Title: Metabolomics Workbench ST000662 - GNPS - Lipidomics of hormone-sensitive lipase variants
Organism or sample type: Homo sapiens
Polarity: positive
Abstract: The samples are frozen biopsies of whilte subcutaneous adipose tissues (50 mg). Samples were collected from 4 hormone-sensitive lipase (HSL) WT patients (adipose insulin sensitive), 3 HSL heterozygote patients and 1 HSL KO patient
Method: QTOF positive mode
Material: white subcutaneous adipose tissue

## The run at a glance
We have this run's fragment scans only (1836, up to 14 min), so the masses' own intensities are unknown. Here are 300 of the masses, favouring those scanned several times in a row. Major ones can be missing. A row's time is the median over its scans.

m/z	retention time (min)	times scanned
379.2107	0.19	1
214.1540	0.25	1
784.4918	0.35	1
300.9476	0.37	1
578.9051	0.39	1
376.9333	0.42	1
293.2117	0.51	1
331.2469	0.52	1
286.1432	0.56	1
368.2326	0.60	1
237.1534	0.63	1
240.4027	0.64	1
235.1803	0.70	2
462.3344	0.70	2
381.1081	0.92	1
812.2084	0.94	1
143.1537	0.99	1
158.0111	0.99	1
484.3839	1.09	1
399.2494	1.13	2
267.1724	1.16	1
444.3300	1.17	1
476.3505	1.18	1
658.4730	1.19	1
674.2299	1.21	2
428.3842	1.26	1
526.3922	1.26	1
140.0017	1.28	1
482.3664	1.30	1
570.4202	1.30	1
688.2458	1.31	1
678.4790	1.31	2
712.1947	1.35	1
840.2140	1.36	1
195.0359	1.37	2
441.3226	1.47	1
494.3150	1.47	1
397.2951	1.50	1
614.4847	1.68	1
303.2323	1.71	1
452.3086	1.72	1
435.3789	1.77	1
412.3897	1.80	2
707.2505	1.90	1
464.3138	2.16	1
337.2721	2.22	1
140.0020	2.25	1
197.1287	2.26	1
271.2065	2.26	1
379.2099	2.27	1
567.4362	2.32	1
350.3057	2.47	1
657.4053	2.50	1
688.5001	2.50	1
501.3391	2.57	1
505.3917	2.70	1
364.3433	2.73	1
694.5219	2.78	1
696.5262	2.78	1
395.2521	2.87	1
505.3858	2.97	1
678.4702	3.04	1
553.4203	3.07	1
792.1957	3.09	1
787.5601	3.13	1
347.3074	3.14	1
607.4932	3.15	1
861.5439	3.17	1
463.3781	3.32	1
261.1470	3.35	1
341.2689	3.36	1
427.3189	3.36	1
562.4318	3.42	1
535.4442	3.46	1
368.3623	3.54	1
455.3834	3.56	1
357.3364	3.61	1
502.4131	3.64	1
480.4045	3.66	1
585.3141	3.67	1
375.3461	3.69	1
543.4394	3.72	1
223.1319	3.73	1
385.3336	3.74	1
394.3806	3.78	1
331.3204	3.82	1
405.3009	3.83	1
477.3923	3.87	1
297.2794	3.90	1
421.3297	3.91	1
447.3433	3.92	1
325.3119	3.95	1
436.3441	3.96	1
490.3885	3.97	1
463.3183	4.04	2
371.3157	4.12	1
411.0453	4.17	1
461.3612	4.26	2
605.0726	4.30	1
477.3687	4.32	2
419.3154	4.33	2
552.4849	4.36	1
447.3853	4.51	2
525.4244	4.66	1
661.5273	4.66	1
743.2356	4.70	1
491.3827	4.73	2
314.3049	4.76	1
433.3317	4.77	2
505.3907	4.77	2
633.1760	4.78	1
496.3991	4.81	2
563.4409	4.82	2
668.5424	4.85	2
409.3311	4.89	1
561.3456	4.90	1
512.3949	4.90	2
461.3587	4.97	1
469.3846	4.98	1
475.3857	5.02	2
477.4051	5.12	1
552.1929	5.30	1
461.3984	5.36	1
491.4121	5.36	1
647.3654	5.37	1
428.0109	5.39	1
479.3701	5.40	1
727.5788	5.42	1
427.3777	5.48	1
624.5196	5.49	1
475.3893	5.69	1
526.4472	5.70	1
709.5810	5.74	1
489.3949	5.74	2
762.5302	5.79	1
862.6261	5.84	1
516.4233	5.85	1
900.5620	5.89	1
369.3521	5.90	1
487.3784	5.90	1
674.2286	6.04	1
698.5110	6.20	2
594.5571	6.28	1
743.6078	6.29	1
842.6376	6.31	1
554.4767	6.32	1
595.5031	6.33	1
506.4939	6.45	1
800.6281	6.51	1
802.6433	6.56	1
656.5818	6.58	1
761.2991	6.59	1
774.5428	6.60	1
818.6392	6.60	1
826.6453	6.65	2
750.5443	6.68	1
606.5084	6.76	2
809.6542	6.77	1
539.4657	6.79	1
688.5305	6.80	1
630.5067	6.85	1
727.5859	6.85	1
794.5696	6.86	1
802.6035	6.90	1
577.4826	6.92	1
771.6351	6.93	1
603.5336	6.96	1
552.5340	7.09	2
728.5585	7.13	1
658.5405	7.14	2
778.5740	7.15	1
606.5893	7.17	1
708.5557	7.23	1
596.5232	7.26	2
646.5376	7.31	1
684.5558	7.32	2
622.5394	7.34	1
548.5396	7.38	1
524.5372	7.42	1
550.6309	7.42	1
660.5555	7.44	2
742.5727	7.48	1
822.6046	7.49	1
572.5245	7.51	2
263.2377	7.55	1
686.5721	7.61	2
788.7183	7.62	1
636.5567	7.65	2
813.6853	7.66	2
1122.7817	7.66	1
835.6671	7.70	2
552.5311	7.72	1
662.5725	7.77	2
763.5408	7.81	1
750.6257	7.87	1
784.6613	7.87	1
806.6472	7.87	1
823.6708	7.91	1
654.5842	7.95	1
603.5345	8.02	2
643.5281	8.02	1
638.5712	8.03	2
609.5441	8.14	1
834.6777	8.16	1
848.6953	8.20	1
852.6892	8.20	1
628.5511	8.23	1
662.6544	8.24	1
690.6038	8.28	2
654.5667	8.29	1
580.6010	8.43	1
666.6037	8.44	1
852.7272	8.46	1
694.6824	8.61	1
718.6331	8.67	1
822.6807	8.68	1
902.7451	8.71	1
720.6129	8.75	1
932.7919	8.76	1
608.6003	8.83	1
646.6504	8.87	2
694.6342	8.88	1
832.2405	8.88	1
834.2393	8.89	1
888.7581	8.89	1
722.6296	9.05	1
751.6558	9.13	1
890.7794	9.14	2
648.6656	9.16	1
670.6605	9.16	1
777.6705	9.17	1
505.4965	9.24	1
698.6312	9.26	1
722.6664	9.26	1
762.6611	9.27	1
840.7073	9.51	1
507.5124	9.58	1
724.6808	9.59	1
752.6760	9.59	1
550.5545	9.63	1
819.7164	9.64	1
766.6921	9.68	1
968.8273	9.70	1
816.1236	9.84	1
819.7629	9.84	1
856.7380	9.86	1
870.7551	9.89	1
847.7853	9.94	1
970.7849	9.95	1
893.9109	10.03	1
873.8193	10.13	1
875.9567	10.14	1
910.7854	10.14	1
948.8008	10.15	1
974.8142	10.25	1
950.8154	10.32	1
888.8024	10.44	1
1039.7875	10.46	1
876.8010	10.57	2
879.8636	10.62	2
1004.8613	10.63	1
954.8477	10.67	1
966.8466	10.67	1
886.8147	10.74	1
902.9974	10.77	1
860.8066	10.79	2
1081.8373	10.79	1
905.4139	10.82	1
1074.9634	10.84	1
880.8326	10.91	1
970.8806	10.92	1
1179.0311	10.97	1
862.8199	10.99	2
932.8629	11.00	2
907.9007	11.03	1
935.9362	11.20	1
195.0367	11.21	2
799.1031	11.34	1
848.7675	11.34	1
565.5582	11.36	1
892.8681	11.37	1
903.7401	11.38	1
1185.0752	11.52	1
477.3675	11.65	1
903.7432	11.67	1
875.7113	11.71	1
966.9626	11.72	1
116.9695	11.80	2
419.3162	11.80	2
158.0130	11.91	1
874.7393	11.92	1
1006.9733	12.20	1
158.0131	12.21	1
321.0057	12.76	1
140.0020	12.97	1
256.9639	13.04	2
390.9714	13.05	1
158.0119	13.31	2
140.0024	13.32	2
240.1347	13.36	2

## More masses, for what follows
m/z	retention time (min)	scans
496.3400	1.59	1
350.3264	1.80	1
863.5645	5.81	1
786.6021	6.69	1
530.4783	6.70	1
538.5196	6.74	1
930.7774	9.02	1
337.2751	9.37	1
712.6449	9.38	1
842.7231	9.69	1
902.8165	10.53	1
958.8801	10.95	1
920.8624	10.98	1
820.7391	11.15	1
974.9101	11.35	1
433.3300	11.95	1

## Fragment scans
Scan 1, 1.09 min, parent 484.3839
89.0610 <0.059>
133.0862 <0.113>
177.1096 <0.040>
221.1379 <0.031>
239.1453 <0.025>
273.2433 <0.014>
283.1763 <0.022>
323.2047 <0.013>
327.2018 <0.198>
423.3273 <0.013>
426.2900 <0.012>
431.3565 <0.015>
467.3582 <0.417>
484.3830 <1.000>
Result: Tentatively CCCCCCCCCCOCCOCCOCCOCCOCCOCCOCCO or a related isomer (C24H50O8, [M+NH4]+).
Peak assignments: 484.3830 precursor | 467.3582 C24H51O8+ (loss of NH3) | 327.2018 C14H31O8+ | 283.1763 C12H27O7+ | 221.1379 C10H21O5+ | 133.0862 C6H13O3+

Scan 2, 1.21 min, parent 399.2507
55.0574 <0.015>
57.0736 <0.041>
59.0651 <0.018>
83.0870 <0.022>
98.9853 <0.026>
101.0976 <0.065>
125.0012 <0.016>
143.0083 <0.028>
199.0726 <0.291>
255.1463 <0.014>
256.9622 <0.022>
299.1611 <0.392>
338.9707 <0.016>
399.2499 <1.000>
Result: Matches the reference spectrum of Tri(butoxyethyl)phosphate. Formula C18H39O7P, ion [M+H]+, structure CCCCOCCOP(=O)(OCCOCCCC)OCCOCCCC.
Peak assignments: 399.2499 precursor | 299.1611 C12H28O6P+ | 199.0726 C6H16O5P+ | 98.9853 H4O4P+

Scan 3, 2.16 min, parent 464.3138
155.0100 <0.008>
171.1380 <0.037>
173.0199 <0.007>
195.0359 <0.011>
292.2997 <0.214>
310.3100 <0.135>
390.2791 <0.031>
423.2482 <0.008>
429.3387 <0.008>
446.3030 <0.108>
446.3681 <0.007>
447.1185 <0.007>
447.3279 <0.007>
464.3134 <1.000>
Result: [M+H]+ of LPE O-18:2, C23H46NO6P.
Peak assignments: 464.3134 precursor | 446.3030 C23H45NO5P+ (loss of H2O) | 390.2791 C20H41NO4P+ (loss of C3H6O2) | 310.3100 C20H40NO+ | 292.2997 C20H38N+ | 171.1380 C10H19O2+

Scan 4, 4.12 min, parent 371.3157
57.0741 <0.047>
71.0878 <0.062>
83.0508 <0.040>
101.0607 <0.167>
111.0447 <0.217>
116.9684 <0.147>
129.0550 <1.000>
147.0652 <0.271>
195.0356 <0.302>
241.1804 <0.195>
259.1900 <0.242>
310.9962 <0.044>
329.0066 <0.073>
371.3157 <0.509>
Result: Likely Di(2-ethylhexyl) adipate, CCCCC(CC)COC(=O)CCCCC(=O)OCC(CC)CCCC (C22H42O4, [M+H]+).
Peak assignments: 371.3157 precursor | 259.1900 C14H27O4+ | 241.1804 C14H25O3+ | 147.0652 C6H11O4+ | 129.0550 C6H9O3+ | 111.0447 C6H7O2+ | 101.0607 C5H9O2+
Chance of each structure for C22H42O4 [M+H]+: Di(2-ethylhexyl) adipate, CCCCC(CC)COC(=O)CCCCC(=O)OCC(CC)CCCC (0.76) | Dioctyl adipate, CCCCCCCCOC(=O)CCCCC(=O)OCCCCCCCC (0.05) | other (0.19)

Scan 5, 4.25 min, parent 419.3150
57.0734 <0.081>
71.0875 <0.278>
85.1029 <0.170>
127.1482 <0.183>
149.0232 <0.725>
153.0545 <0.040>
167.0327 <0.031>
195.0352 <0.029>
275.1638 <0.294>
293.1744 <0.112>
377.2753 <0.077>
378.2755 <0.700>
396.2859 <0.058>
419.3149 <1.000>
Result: Likely Diisononyl phthalate, CC(C)CCCCCCOC(=O)c1ccccc1C(=O)OCCCCCCC(C)C or a close isomer (C26H42O4, [M+H]+). Likely class: Benzene and substituted derivatives.
Peak assignments: 419.3149 precursor | 378.2755 C23H38O4+• | 293.1744 C17H25O4+ | 275.1638 C17H23O3+ | 153.0545 C8H9O3+ | 149.0232 C8H5O3+ | 127.1482 C9H19+
Chance of each structure for C26H42O4 [M+H]+: Diisononyl phthalate, CC(C)CCCCCCOC(=O)c1ccccc1C(=O)OCCCCCCC(C)C (0.40) | Bis(3,5,5-trimethylhexyl) phthalate, CC(CCOC(=O)c1ccccc1C(=O)OCCC(C)CC(C)(C)C)CC(C)(C)C (0.08) | other (0.52)

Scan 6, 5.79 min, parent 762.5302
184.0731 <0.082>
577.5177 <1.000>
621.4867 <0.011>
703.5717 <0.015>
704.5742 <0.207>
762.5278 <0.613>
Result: Level 3: PS 34:1 | C40H76NO10P | [M+H]+.
Peak assignments: 762.5278 precursor | 577.5177 C37H69O4+

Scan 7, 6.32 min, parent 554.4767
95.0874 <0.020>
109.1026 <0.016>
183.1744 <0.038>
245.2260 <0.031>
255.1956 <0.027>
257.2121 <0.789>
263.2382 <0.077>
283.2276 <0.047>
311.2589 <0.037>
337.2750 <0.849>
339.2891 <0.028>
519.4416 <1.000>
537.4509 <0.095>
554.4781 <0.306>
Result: The fragments point to diacylglycerol: DG 12:0_18:2, C33H60O5, [M+NH4]+.
Peak assignments: 554.4781 precursor | 537.4509 C33H61O5+ (loss of NH3) | 519.4416 C33H59O4+ (loss of H2O + NH3) | 337.2750 C21H37O3+ | 283.2276 C17H31O3+ | 263.2382 C18H31O+ | 257.2121 C15H29O3+

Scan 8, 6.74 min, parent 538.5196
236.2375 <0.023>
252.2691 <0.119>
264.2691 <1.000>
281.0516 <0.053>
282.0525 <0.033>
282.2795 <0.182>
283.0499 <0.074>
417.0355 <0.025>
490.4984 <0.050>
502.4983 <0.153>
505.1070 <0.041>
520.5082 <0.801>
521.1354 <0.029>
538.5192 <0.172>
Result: ceramide; Cer 18:1;O2/16:0; C34H67NO3; [M+H]+.
Peak assignments: 538.5192 precursor | 520.5082 C34H66NO2+ (loss of H2O) | 502.4983 C34H64NO+ (loss of 2 H2O) | 490.4984 C33H64NO+ (loss of CH4O2) | 282.2795 C18H36NO+ | 264.2691 C18H34N+ | 252.2691 C17H34N+

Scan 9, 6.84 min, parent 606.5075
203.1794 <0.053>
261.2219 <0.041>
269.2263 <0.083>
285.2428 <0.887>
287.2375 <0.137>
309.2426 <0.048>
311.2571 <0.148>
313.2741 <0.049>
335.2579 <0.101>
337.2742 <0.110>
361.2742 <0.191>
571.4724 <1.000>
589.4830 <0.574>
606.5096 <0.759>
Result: [M+NH4]+ of DG 34:4, C37H64O5 (rule-based lipid annotation).
Peak assignments: 606.5096 precursor | 589.4830 C37H65O5+ (loss of NH3) | 571.4724 C37H63O4+ (loss of H2O + NH3) | 361.2742 C23H37O3+ | 337.2742 C21H37O3+ | 335.2579 C21H35O3+ | 313.2741 C19H37O3+ | 311.2571 C19H35O3+ | 309.2426 C19H33O3+ | 287.2375 C20H31O+ | 285.2428 C17H33O3+ | 269.2263 C20H29+ | 261.2219 C18H29O+ | 203.1794 C15H23+

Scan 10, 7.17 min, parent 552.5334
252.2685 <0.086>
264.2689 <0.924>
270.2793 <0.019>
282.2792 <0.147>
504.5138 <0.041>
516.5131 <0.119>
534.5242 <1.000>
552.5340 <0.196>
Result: Lipid: Cer 18:1;O2/17:0 (C35H69NO3, [M+H]+).
Peak assignments: 552.5340 precursor | 534.5242 C35H68NO2+ (loss of H2O) | 516.5131 C35H66NO+ (loss of 2 H2O) | 504.5138 C34H66NO+ (loss of CH4O2) | 282.2792 C18H36NO+ | 264.2689 C18H34N+ | 252.2685 C17H34N+

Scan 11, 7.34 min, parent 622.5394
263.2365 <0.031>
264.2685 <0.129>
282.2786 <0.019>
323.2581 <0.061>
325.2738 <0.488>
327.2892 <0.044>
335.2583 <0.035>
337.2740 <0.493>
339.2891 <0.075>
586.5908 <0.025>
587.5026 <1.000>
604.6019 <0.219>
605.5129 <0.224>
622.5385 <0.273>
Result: Fragments are those of a diacylglycerol. Mass fits DG 17:1_18:2, C38H68O5, as [M+NH4]+.
Peak assignments: 622.5385 precursor | 605.5129 C38H69O5+ (loss of NH3) | 587.5026 C38H67O4+ (loss of H2O + NH3) | 339.2891 C21H39O3+ | 337.2740 C21H37O3+ | 327.2892 C20H39O3+ | 325.2738 C20H37O3+ | 323.2581 C20H35O3+ | 264.2685 C18H34N+

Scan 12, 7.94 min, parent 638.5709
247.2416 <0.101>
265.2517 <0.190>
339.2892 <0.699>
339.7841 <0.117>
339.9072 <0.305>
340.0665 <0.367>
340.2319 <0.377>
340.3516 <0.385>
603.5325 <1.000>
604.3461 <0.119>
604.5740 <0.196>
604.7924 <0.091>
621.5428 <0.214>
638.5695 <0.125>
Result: [M+NH4]+ of DG 18:1_18:1, C39H72O5 (rule-based lipid annotation). Chain lengths come from the fragments; sn-positions and double-bond positions are open.
Peak assignments: 638.5695 precursor | 339.2892 C21H39O3+ | 265.2517 C18H33O+ | 247.2416 C18H31+

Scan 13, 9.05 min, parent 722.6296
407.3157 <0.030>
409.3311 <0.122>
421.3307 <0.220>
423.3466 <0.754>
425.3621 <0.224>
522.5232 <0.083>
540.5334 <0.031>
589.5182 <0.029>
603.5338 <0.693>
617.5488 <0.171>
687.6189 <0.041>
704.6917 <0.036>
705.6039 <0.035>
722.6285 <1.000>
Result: Lipid: TG 41:2 (C44H80O6, [M+NH4]+).
Peak assignments: 722.6285 precursor | 705.6039 C44H81O6+ (loss of NH3) | 617.5488 C40H73O4+ | 603.5338 C39H71O4+ | 540.5334 C34H70NO3+ | 522.5232 C34H68NO2+ | 425.3621 C26H49O4+ | 423.3466 C26H47O4+ | 421.3307 C26H45O4+ | 409.3311 C25H45O4+

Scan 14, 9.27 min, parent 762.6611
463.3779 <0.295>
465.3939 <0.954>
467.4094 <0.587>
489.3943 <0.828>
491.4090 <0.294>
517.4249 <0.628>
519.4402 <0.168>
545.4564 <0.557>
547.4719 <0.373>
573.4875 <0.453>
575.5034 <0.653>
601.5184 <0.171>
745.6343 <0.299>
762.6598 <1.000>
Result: Level 3: TG 44:3 | C47H84O6 | [M+NH4]+. Sum composition; the individual chains are not resolved.
Peak assignments: 762.6598 precursor | 745.6343 C47H85O6+ (loss of NH3) | 601.5184 C39H69O4+ | 575.5034 C37H67O4+ | 573.4875 C37H65O4+ | 547.4719 C35H63O4+ | 545.4564 C35H61O4+ | 519.4402 C33H59O4+ | 517.4249 C33H57O4+ | 491.4090 C31H55O4+ | 489.3943 C31H53O4+ | 467.4094 C29H55O4+ | 465.3939 C29H53O4+ | 463.3779 C29H51O4+

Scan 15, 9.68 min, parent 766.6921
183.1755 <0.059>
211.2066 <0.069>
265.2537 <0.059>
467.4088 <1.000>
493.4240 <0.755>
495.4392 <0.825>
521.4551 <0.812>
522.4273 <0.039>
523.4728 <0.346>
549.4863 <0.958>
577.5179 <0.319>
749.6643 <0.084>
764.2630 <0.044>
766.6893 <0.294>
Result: Lipid: TG 44:1 (C47H88O6, [M+NH4]+). Sum composition; the individual chains are not resolved.
Peak assignments: 766.6893 precursor | 749.6643 C47H89O6+ (loss of NH3) | 577.5179 C37H69O4+ | 549.4863 C35H65O4+ | 523.4728 C33H63O4+ | 521.4551 C33H61O4+ | 495.4392 C31H59O4+ | 493.4240 C31H57O4+ | 467.4088 C29H55O4+ | 265.2537 C18H33O+ | 211.2066 C14H27O+ | 183.1755 C12H23O+

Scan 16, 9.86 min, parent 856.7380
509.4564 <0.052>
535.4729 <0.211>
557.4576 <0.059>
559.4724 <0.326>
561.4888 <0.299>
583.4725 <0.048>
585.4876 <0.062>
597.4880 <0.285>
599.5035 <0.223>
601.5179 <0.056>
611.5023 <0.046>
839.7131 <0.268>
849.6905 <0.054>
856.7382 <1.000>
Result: triacylglycerol; TG 51:5; C54H94O6; [M+NH4]+. Sum composition; the individual chains are not resolved.
Peak assignments: 856.7382 precursor | 839.7131 C54H95O6+ (loss of NH3) | 611.5023 C40H67O4+ | 601.5179 C39H69O4+ | 599.5035 C39H67O4+ | 597.4880 C39H65O4+ | 585.4876 C38H65O4+ | 583.4725 C38H63O4+ | 561.4888 C36H65O4+ | 559.4724 C36H63O4+ | 557.4576 C36H61O4+ | 535.4729 C34H63O4+ | 509.4564 C32H61O4+

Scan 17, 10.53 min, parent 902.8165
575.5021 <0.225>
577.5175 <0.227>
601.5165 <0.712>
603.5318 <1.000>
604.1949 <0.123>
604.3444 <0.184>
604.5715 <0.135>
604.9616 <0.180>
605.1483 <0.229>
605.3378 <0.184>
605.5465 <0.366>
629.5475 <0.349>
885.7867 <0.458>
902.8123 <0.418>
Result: [M+NH4]+ of TG 54:3, C57H104O6 (rule-based lipid annotation). Sum composition; the individual chains are not resolved.
Peak assignments: 902.8123 precursor | 577.5175 C37H69O4+ | 575.5021 C37H67O4+

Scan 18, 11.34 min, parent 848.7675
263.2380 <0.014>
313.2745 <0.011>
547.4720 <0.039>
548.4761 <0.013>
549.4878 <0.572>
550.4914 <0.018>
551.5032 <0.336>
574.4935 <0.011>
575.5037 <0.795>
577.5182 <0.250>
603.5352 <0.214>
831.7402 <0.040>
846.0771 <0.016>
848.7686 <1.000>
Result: Level 3: TG 50:2 | C53H98O6 | [M+NH4]+. Sum composition; the individual chains are not resolved.
Peak assignments: 848.7686 precursor | 603.5352 C39H71O4+ | 577.5182 C37H69O4+ | 575.5037 C37H67O4+ | 551.5032 C35H67O4+ | 549.4878 C35H65O4+ | 547.4720 C35H63O4+

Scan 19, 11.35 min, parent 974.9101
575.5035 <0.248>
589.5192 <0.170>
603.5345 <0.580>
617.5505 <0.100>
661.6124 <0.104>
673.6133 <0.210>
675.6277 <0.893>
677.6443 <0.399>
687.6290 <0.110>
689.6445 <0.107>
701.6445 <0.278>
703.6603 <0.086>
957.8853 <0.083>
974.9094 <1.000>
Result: triacylglycerol; TG 59:2; C62H116O6; [M+NH4]+.
Peak assignments: 974.9094 precursor | 957.8853 C62H117O6+ (loss of NH3) | 703.6603 C46H87O4+ | 701.6445 C46H85O4+ | 689.6445 C45H85O4+ | 687.6290 C45H83O4+ | 677.6443 C44H85O4+ | 675.6277 C44H83O4+ | 673.6133 C44H81O4+ | 661.6124 C43H81O4+ | 617.5505 C40H73O4+ | 603.5345 C39H71O4+ | 589.5192 C38H69O4+ | 575.5035 C37H67O4+

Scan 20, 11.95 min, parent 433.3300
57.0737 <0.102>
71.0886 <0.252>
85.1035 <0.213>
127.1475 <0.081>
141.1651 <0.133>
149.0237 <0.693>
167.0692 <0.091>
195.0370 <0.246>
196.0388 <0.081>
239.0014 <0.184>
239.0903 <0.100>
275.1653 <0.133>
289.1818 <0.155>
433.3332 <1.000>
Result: Tentatively 1-O-decyl 2-O-(7-methyloctyl) benzene-1,2-dicarboxylate, CCCCCCCCCCOC(=O)c1ccccc1C(=O)OCCCCCCC(C)C or a related isomer (C27H44O4, [M+H]+).

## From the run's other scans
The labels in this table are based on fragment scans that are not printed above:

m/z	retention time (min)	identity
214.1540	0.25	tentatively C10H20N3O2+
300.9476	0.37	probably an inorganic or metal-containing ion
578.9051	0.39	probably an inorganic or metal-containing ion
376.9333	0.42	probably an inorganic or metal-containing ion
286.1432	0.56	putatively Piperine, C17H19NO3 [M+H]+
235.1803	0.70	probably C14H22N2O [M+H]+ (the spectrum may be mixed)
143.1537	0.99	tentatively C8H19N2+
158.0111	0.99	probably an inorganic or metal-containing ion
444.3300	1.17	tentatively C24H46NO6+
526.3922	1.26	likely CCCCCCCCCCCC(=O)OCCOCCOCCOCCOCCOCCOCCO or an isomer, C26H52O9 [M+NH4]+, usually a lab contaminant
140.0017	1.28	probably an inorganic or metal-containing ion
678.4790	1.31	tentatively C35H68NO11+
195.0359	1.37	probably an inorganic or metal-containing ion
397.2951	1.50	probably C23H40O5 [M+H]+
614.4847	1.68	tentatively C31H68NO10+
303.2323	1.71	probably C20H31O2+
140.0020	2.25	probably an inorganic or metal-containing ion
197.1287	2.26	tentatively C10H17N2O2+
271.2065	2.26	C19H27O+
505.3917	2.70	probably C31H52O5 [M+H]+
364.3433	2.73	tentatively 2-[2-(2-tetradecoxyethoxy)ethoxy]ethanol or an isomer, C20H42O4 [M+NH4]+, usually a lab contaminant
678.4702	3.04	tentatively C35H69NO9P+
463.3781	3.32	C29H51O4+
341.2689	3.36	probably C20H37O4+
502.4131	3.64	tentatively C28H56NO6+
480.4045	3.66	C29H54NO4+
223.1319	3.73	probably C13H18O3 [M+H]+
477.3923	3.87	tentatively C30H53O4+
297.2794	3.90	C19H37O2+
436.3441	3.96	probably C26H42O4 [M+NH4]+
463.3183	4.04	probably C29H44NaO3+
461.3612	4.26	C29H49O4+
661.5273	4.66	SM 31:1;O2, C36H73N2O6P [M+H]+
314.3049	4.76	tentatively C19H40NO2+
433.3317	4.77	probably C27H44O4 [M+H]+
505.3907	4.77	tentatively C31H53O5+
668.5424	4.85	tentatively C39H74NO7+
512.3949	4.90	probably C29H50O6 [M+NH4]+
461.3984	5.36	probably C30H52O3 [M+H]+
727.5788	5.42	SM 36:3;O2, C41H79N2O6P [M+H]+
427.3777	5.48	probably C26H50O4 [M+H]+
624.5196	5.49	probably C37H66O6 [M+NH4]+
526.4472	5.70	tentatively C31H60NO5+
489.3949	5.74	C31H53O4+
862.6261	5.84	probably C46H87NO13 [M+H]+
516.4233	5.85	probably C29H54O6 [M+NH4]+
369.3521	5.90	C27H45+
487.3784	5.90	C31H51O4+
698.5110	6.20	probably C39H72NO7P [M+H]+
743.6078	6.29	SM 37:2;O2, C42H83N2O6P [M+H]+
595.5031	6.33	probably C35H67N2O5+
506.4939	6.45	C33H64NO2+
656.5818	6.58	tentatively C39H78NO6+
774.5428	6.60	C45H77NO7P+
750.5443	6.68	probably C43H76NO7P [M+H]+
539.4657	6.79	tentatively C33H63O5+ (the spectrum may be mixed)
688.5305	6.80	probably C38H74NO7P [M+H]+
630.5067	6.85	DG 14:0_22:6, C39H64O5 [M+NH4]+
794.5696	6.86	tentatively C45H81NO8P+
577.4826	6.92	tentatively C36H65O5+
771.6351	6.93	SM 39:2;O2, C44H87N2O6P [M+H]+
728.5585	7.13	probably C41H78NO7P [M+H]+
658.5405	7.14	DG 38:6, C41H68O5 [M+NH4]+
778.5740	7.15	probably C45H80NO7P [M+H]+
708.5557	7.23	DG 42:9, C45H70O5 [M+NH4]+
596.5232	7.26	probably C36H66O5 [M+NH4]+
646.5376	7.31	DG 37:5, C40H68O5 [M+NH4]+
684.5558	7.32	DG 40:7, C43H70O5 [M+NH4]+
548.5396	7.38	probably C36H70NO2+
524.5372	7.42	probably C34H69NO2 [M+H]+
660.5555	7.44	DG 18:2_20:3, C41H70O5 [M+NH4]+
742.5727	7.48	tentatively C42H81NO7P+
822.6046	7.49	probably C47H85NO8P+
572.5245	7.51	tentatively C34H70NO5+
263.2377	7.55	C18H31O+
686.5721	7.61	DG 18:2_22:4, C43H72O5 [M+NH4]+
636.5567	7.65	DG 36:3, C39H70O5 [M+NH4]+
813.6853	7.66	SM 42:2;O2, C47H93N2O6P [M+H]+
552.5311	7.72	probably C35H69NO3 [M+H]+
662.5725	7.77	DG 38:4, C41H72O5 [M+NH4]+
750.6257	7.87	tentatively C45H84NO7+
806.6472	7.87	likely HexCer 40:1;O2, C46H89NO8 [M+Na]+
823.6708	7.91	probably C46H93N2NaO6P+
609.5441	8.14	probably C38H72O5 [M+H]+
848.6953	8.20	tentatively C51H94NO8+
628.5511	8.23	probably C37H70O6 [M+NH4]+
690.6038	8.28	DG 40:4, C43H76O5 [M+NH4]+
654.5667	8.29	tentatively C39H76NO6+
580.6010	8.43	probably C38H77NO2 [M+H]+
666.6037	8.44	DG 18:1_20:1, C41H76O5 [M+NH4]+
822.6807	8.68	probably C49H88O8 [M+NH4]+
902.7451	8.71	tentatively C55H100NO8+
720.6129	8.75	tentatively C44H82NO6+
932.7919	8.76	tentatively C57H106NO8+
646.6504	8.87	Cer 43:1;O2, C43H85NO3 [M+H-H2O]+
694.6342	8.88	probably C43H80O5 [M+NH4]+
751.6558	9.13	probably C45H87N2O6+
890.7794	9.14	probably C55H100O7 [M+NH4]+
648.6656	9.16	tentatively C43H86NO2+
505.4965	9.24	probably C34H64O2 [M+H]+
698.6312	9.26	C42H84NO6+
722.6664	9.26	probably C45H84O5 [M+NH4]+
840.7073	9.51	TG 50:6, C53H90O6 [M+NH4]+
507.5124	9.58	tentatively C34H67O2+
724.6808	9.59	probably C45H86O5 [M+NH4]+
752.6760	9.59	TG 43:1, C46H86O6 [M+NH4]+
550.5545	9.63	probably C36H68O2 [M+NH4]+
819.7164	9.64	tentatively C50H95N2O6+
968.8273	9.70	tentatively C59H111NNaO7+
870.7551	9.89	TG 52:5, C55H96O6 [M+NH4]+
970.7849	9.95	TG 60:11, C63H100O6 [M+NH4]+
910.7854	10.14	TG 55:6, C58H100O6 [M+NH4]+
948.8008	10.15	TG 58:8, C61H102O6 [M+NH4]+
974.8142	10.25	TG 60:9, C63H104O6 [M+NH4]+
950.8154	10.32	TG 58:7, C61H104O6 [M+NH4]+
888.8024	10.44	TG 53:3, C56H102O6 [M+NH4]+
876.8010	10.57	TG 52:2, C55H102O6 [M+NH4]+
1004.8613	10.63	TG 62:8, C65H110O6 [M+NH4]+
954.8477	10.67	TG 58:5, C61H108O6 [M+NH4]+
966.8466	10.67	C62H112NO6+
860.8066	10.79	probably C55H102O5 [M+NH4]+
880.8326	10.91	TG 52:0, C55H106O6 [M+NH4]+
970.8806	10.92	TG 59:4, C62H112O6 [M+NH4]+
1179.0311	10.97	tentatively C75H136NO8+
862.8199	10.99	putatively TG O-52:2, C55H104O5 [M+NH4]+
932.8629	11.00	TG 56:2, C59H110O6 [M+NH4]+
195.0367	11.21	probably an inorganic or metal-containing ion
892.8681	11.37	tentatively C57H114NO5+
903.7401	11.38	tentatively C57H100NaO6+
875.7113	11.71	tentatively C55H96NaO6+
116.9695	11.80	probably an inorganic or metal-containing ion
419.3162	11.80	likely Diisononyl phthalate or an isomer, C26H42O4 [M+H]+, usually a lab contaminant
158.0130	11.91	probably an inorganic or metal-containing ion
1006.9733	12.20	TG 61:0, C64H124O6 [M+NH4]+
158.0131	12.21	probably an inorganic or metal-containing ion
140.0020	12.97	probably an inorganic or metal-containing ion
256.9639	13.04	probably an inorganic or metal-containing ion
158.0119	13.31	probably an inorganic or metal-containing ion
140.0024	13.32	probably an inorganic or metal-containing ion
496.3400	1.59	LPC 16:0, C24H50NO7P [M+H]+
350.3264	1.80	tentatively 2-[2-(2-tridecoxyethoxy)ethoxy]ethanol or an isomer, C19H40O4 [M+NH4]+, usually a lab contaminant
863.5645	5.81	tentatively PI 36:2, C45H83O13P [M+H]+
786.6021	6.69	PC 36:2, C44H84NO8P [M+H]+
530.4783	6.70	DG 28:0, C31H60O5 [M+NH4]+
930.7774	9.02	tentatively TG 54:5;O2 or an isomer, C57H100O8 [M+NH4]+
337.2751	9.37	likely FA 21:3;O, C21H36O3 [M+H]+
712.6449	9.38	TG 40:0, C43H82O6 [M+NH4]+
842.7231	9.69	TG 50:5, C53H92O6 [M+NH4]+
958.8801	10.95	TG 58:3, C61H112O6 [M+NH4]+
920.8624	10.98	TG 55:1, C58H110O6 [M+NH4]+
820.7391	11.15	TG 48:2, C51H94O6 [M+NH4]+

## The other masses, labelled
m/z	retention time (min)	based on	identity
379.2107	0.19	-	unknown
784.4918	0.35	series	likely an ethoxylated polymer, in a series with steps of C2H4O
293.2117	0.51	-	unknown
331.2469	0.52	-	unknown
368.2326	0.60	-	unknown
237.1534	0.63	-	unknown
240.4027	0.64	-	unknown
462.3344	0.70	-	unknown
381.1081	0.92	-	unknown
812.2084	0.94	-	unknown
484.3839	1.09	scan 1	tentatively CCCCCCCCCCOCCOCCOCCOCCOCCOCCOCCO or an isomer, C24H50O8 [M+NH4]+, usually a lab contaminant
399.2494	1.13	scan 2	putatively Tri(butoxyethyl)phosphate, C18H39O7P [M+H]+, usually a lab contaminant
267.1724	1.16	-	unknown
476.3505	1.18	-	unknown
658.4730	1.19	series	likely an ethoxylated polymer, in a series with steps of C2H4O
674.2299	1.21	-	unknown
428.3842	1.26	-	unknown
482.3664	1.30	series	likely an ethoxylated polymer, in a series with steps of C2H4O
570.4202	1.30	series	likely an ethoxylated polymer, in a series with steps of C2H4O
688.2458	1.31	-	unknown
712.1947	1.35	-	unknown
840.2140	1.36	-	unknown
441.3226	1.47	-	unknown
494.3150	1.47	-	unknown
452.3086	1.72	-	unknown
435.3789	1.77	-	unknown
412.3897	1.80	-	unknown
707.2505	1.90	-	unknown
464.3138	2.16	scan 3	LPE O-18:2, C23H46NO6P [M+H]+
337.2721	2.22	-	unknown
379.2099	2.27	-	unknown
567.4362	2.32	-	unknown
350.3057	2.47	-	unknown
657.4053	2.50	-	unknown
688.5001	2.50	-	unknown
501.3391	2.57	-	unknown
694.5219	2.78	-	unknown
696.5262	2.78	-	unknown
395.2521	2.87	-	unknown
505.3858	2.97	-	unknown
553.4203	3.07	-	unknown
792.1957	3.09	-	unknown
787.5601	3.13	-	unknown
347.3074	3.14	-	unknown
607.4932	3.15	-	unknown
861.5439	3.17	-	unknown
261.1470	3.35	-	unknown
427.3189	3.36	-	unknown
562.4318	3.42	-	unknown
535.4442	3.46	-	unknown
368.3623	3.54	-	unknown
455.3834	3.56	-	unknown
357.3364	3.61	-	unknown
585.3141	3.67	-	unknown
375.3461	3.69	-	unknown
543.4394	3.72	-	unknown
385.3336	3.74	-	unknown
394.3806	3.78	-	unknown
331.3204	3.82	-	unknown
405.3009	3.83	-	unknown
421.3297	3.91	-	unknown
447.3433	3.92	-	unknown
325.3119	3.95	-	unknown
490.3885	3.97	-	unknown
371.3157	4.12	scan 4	likely Di(2-ethylhexyl) adipate, C22H42O4 [M+H]+, usually a lab contaminant
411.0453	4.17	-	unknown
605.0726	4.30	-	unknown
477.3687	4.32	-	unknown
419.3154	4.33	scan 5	likely Diisononyl phthalate or an isomer, C26H42O4 [M+H]+, usually a lab contaminant
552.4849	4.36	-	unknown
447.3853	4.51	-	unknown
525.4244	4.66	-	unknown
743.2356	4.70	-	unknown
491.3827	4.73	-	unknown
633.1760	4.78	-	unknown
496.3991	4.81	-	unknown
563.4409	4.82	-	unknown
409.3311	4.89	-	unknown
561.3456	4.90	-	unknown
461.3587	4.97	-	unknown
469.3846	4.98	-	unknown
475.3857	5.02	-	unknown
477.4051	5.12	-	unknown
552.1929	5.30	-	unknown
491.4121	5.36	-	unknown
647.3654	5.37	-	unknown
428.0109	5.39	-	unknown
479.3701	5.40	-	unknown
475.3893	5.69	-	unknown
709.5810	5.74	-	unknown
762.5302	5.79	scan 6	PS 34:1, C40H76NO10P [M+H]+
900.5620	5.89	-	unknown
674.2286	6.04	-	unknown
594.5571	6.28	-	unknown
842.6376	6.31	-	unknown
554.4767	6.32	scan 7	DG 12:0_18:2, C33H60O5 [M+NH4]+
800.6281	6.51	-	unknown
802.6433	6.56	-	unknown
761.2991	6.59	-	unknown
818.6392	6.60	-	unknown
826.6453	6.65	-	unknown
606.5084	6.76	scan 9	DG 34:4, C37H64O5 [M+NH4]+
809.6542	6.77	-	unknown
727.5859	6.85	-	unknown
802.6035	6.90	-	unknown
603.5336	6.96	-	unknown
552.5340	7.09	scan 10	Cer 18:1;O2/17:0, C35H69NO3 [M+H]+
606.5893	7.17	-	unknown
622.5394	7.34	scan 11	DG 17:1_18:2, C38H68O5 [M+NH4]+
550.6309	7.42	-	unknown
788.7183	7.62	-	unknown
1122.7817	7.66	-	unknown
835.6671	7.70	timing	probably [M+Na]+ of the molecule that gives 813.6853 (SM 42:2;O2)
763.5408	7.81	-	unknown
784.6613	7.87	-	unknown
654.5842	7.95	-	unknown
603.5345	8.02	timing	probably [M+H-H2O]+ of the molecule that gives 638.5712 (DG 18:1_18:1)
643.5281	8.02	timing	probably [M+Na]+ of the molecule that gives 638.5712 (DG 18:1_18:1)
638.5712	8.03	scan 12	DG 18:1_18:1, C39H72O5 [M+NH4]+
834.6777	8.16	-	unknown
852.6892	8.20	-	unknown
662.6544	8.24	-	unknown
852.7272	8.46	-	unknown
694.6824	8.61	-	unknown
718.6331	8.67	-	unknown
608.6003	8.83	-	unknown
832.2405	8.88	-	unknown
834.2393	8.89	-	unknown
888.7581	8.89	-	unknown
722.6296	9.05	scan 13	TG 41:2, C44H80O6 [M+NH4]+
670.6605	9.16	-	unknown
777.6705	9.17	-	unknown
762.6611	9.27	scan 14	TG 44:3, C47H84O6 [M+NH4]+
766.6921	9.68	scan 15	TG 44:1, C47H88O6 [M+NH4]+
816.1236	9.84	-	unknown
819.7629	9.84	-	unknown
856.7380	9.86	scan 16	TG 51:5, C54H94O6 [M+NH4]+
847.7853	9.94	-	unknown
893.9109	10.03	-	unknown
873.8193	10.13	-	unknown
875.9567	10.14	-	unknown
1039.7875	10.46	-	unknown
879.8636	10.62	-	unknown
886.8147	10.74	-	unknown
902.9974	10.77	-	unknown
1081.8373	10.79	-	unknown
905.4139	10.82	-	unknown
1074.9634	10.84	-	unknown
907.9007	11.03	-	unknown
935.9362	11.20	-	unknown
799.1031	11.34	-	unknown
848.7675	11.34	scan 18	TG 50:2, C53H98O6 [M+NH4]+
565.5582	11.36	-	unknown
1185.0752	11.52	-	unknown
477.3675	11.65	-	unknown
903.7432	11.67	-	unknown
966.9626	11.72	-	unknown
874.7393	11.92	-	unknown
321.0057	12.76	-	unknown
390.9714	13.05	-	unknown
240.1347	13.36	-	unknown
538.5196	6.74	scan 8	Cer 18:1;O2/16:0, C34H67NO3 [M+H]+
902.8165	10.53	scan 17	TG 54:3, C57H104O6 [M+NH4]+
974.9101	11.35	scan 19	TG 59:2, C62H116O6 [M+NH4]+
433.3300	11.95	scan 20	tentatively 1-O-decyl 2-O-(7-methyloctyl) benzene-1,2-dicarboxylate or an isomer, C27H44O4 [M+H]+, usually a lab contaminant

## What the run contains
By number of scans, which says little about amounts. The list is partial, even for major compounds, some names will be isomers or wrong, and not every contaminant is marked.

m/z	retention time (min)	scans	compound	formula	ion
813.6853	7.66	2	SM 42:2;O2	C47H93N2O6P	[M+H]+
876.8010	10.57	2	TG 52:2	C55H102O6	[M+NH4]+
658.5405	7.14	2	DG 38:6	C41H68O5	[M+NH4]+
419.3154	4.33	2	likely Diisononyl phthalate or an isomer, usually a lab contaminant	C26H42O4	[M+H]+
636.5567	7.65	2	DG 36:3	C39H70O5	[M+NH4]+
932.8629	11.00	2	TG 56:2	C59H110O6	[M+NH4]+
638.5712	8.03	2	DG 18:1_18:1	C39H72O5	[M+NH4]+
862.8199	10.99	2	putatively TG O-52:2	C55H104O5	[M+NH4]+
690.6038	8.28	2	DG 40:4	C43H76O5	[M+NH4]+
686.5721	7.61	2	DG 18:2_22:4	C43H72O5	[M+NH4]+
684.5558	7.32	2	DG 40:7	C43H70O5	[M+NH4]+
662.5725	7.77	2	DG 38:4	C41H72O5	[M+NH4]+
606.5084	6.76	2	DG 34:4	C37H64O5	[M+NH4]+
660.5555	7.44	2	DG 18:2_20:3	C41H70O5	[M+NH4]+
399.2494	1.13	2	putatively Tri(butoxyethyl)phosphate, usually a lab contaminant	C18H39O7P	[M+H]+
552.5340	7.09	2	Cer 18:1;O2/17:0	C35H69NO3	[M+H]+
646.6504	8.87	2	Cer 43:1;O2	C43H85NO3	[M+H-H2O]+
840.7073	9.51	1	TG 50:6	C53H90O6	[M+NH4]+
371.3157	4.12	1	likely Di(2-ethylhexyl) adipate, usually a lab contaminant	C22H42O4	[M+H]+
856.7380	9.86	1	TG 51:5	C54H94O6	[M+NH4]+
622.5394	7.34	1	DG 17:1_18:2	C38H68O5	[M+NH4]+
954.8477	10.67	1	TG 58:5	C61H108O6	[M+NH4]+
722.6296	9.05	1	TG 41:2	C44H80O6	[M+NH4]+
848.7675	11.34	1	TG 50:2	C53H98O6	[M+NH4]+
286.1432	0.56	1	putatively Piperine	C17H19NO3	[M+H]+
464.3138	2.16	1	LPE O-18:2	C23H46NO6P	[M+H]+
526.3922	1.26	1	likely CCCCCCCCCCCC(=O)OCCOCCOCCOCCOCCOCCOCCO or an isomer, usually a lab contaminant	C26H52O9	[M+NH4]+
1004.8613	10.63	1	TG 62:8	C65H110O6	[M+NH4]+
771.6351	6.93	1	SM 39:2;O2	C44H87N2O6P	[M+H]+
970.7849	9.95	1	TG 60:11	C63H100O6	[M+NH4]+
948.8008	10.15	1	TG 58:8	C61H102O6	[M+NH4]+
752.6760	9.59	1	TG 43:1	C46H86O6	[M+NH4]+
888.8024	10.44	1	TG 53:3	C56H102O6	[M+NH4]+
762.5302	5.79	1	PS 34:1	C40H76NO10P	[M+H]+
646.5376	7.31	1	DG 37:5	C40H68O5	[M+NH4]+
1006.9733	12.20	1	TG 61:0	C64H124O6	[M+NH4]+
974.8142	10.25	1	TG 60:9	C63H104O6	[M+NH4]+
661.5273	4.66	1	SM 31:1;O2	C36H73N2O6P	[M+H]+
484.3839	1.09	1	tentatively CCCCCCCCCCOCCOCCOCCOCCOCCOCCOCCO or an isomer, usually a lab contaminant	C24H50O8	[M+NH4]+
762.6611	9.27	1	TG 44:3	C47H84O6	[M+NH4]+
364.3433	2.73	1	tentatively 2-[2-(2-tetradecoxyethoxy)ethoxy]ethanol or an isomer, usually a lab contaminant	C20H42O4	[M+NH4]+
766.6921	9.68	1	TG 44:1	C47H88O6	[M+NH4]+
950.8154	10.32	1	TG 58:7	C61H104O6	[M+NH4]+
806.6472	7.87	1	likely HexCer 40:1;O2	C46H89NO8	[M+Na]+
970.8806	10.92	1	TG 59:4	C62H112O6	[M+NH4]+
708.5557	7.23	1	DG 42:9	C45H70O5	[M+NH4]+
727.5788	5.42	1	SM 36:3;O2	C41H79N2O6P	[M+H]+
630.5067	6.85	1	DG 14:0_22:6	C39H64O5	[M+NH4]+
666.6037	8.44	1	DG 18:1_20:1	C41H76O5	[M+NH4]+
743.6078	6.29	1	SM 37:2;O2	C42H83N2O6P	[M+H]+
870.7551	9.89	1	TG 52:5	C55H96O6	[M+NH4]+
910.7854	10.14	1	TG 55:6	C58H100O6	[M+NH4]+
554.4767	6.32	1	DG 12:0_18:2	C33H60O5	[M+NH4]+
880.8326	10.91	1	TG 52:0	C55H106O6	[M+NH4]+
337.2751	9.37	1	likely FA 21:3;O	C21H36O3	[M+H]+
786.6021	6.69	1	PC 36:2	C44H84NO8P	[M+H]+
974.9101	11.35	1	TG 59:2	C62H116O6	[M+NH4]+
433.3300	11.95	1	tentatively 1-O-decyl 2-O-(7-methyloctyl) benzene-1,2-dicarboxylate or an isomer, usually a lab contaminant	C27H44O4	[M+H]+
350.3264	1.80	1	tentatively 2-[2-(2-tridecoxyethoxy)ethoxy]ethanol or an isomer, usually a lab contaminant	C19H40O4	[M+NH4]+
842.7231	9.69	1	TG 50:5	C53H92O6	[M+NH4]+
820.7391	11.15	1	TG 48:2	C51H94O6	[M+NH4]+
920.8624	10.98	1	TG 55:1	C58H110O6	[M+NH4]+
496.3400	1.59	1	LPC 16:0	C24H50NO7P	[M+H]+
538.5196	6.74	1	Cer 18:1;O2/16:0	C34H67NO3	[M+H]+
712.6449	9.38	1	TG 40:0	C43H82O6	[M+NH4]+
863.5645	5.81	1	tentatively PI 36:2	C45H83O13P	[M+H]+
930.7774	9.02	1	tentatively TG 54:5;O2 or an isomer	C57H100O8	[M+NH4]+
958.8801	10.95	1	TG 58:3	C61H112O6	[M+NH4]+
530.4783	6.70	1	DG 28:0	C31H60O5	[M+NH4]+
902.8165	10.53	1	TG 54:3	C57H104O6	[M+NH4]+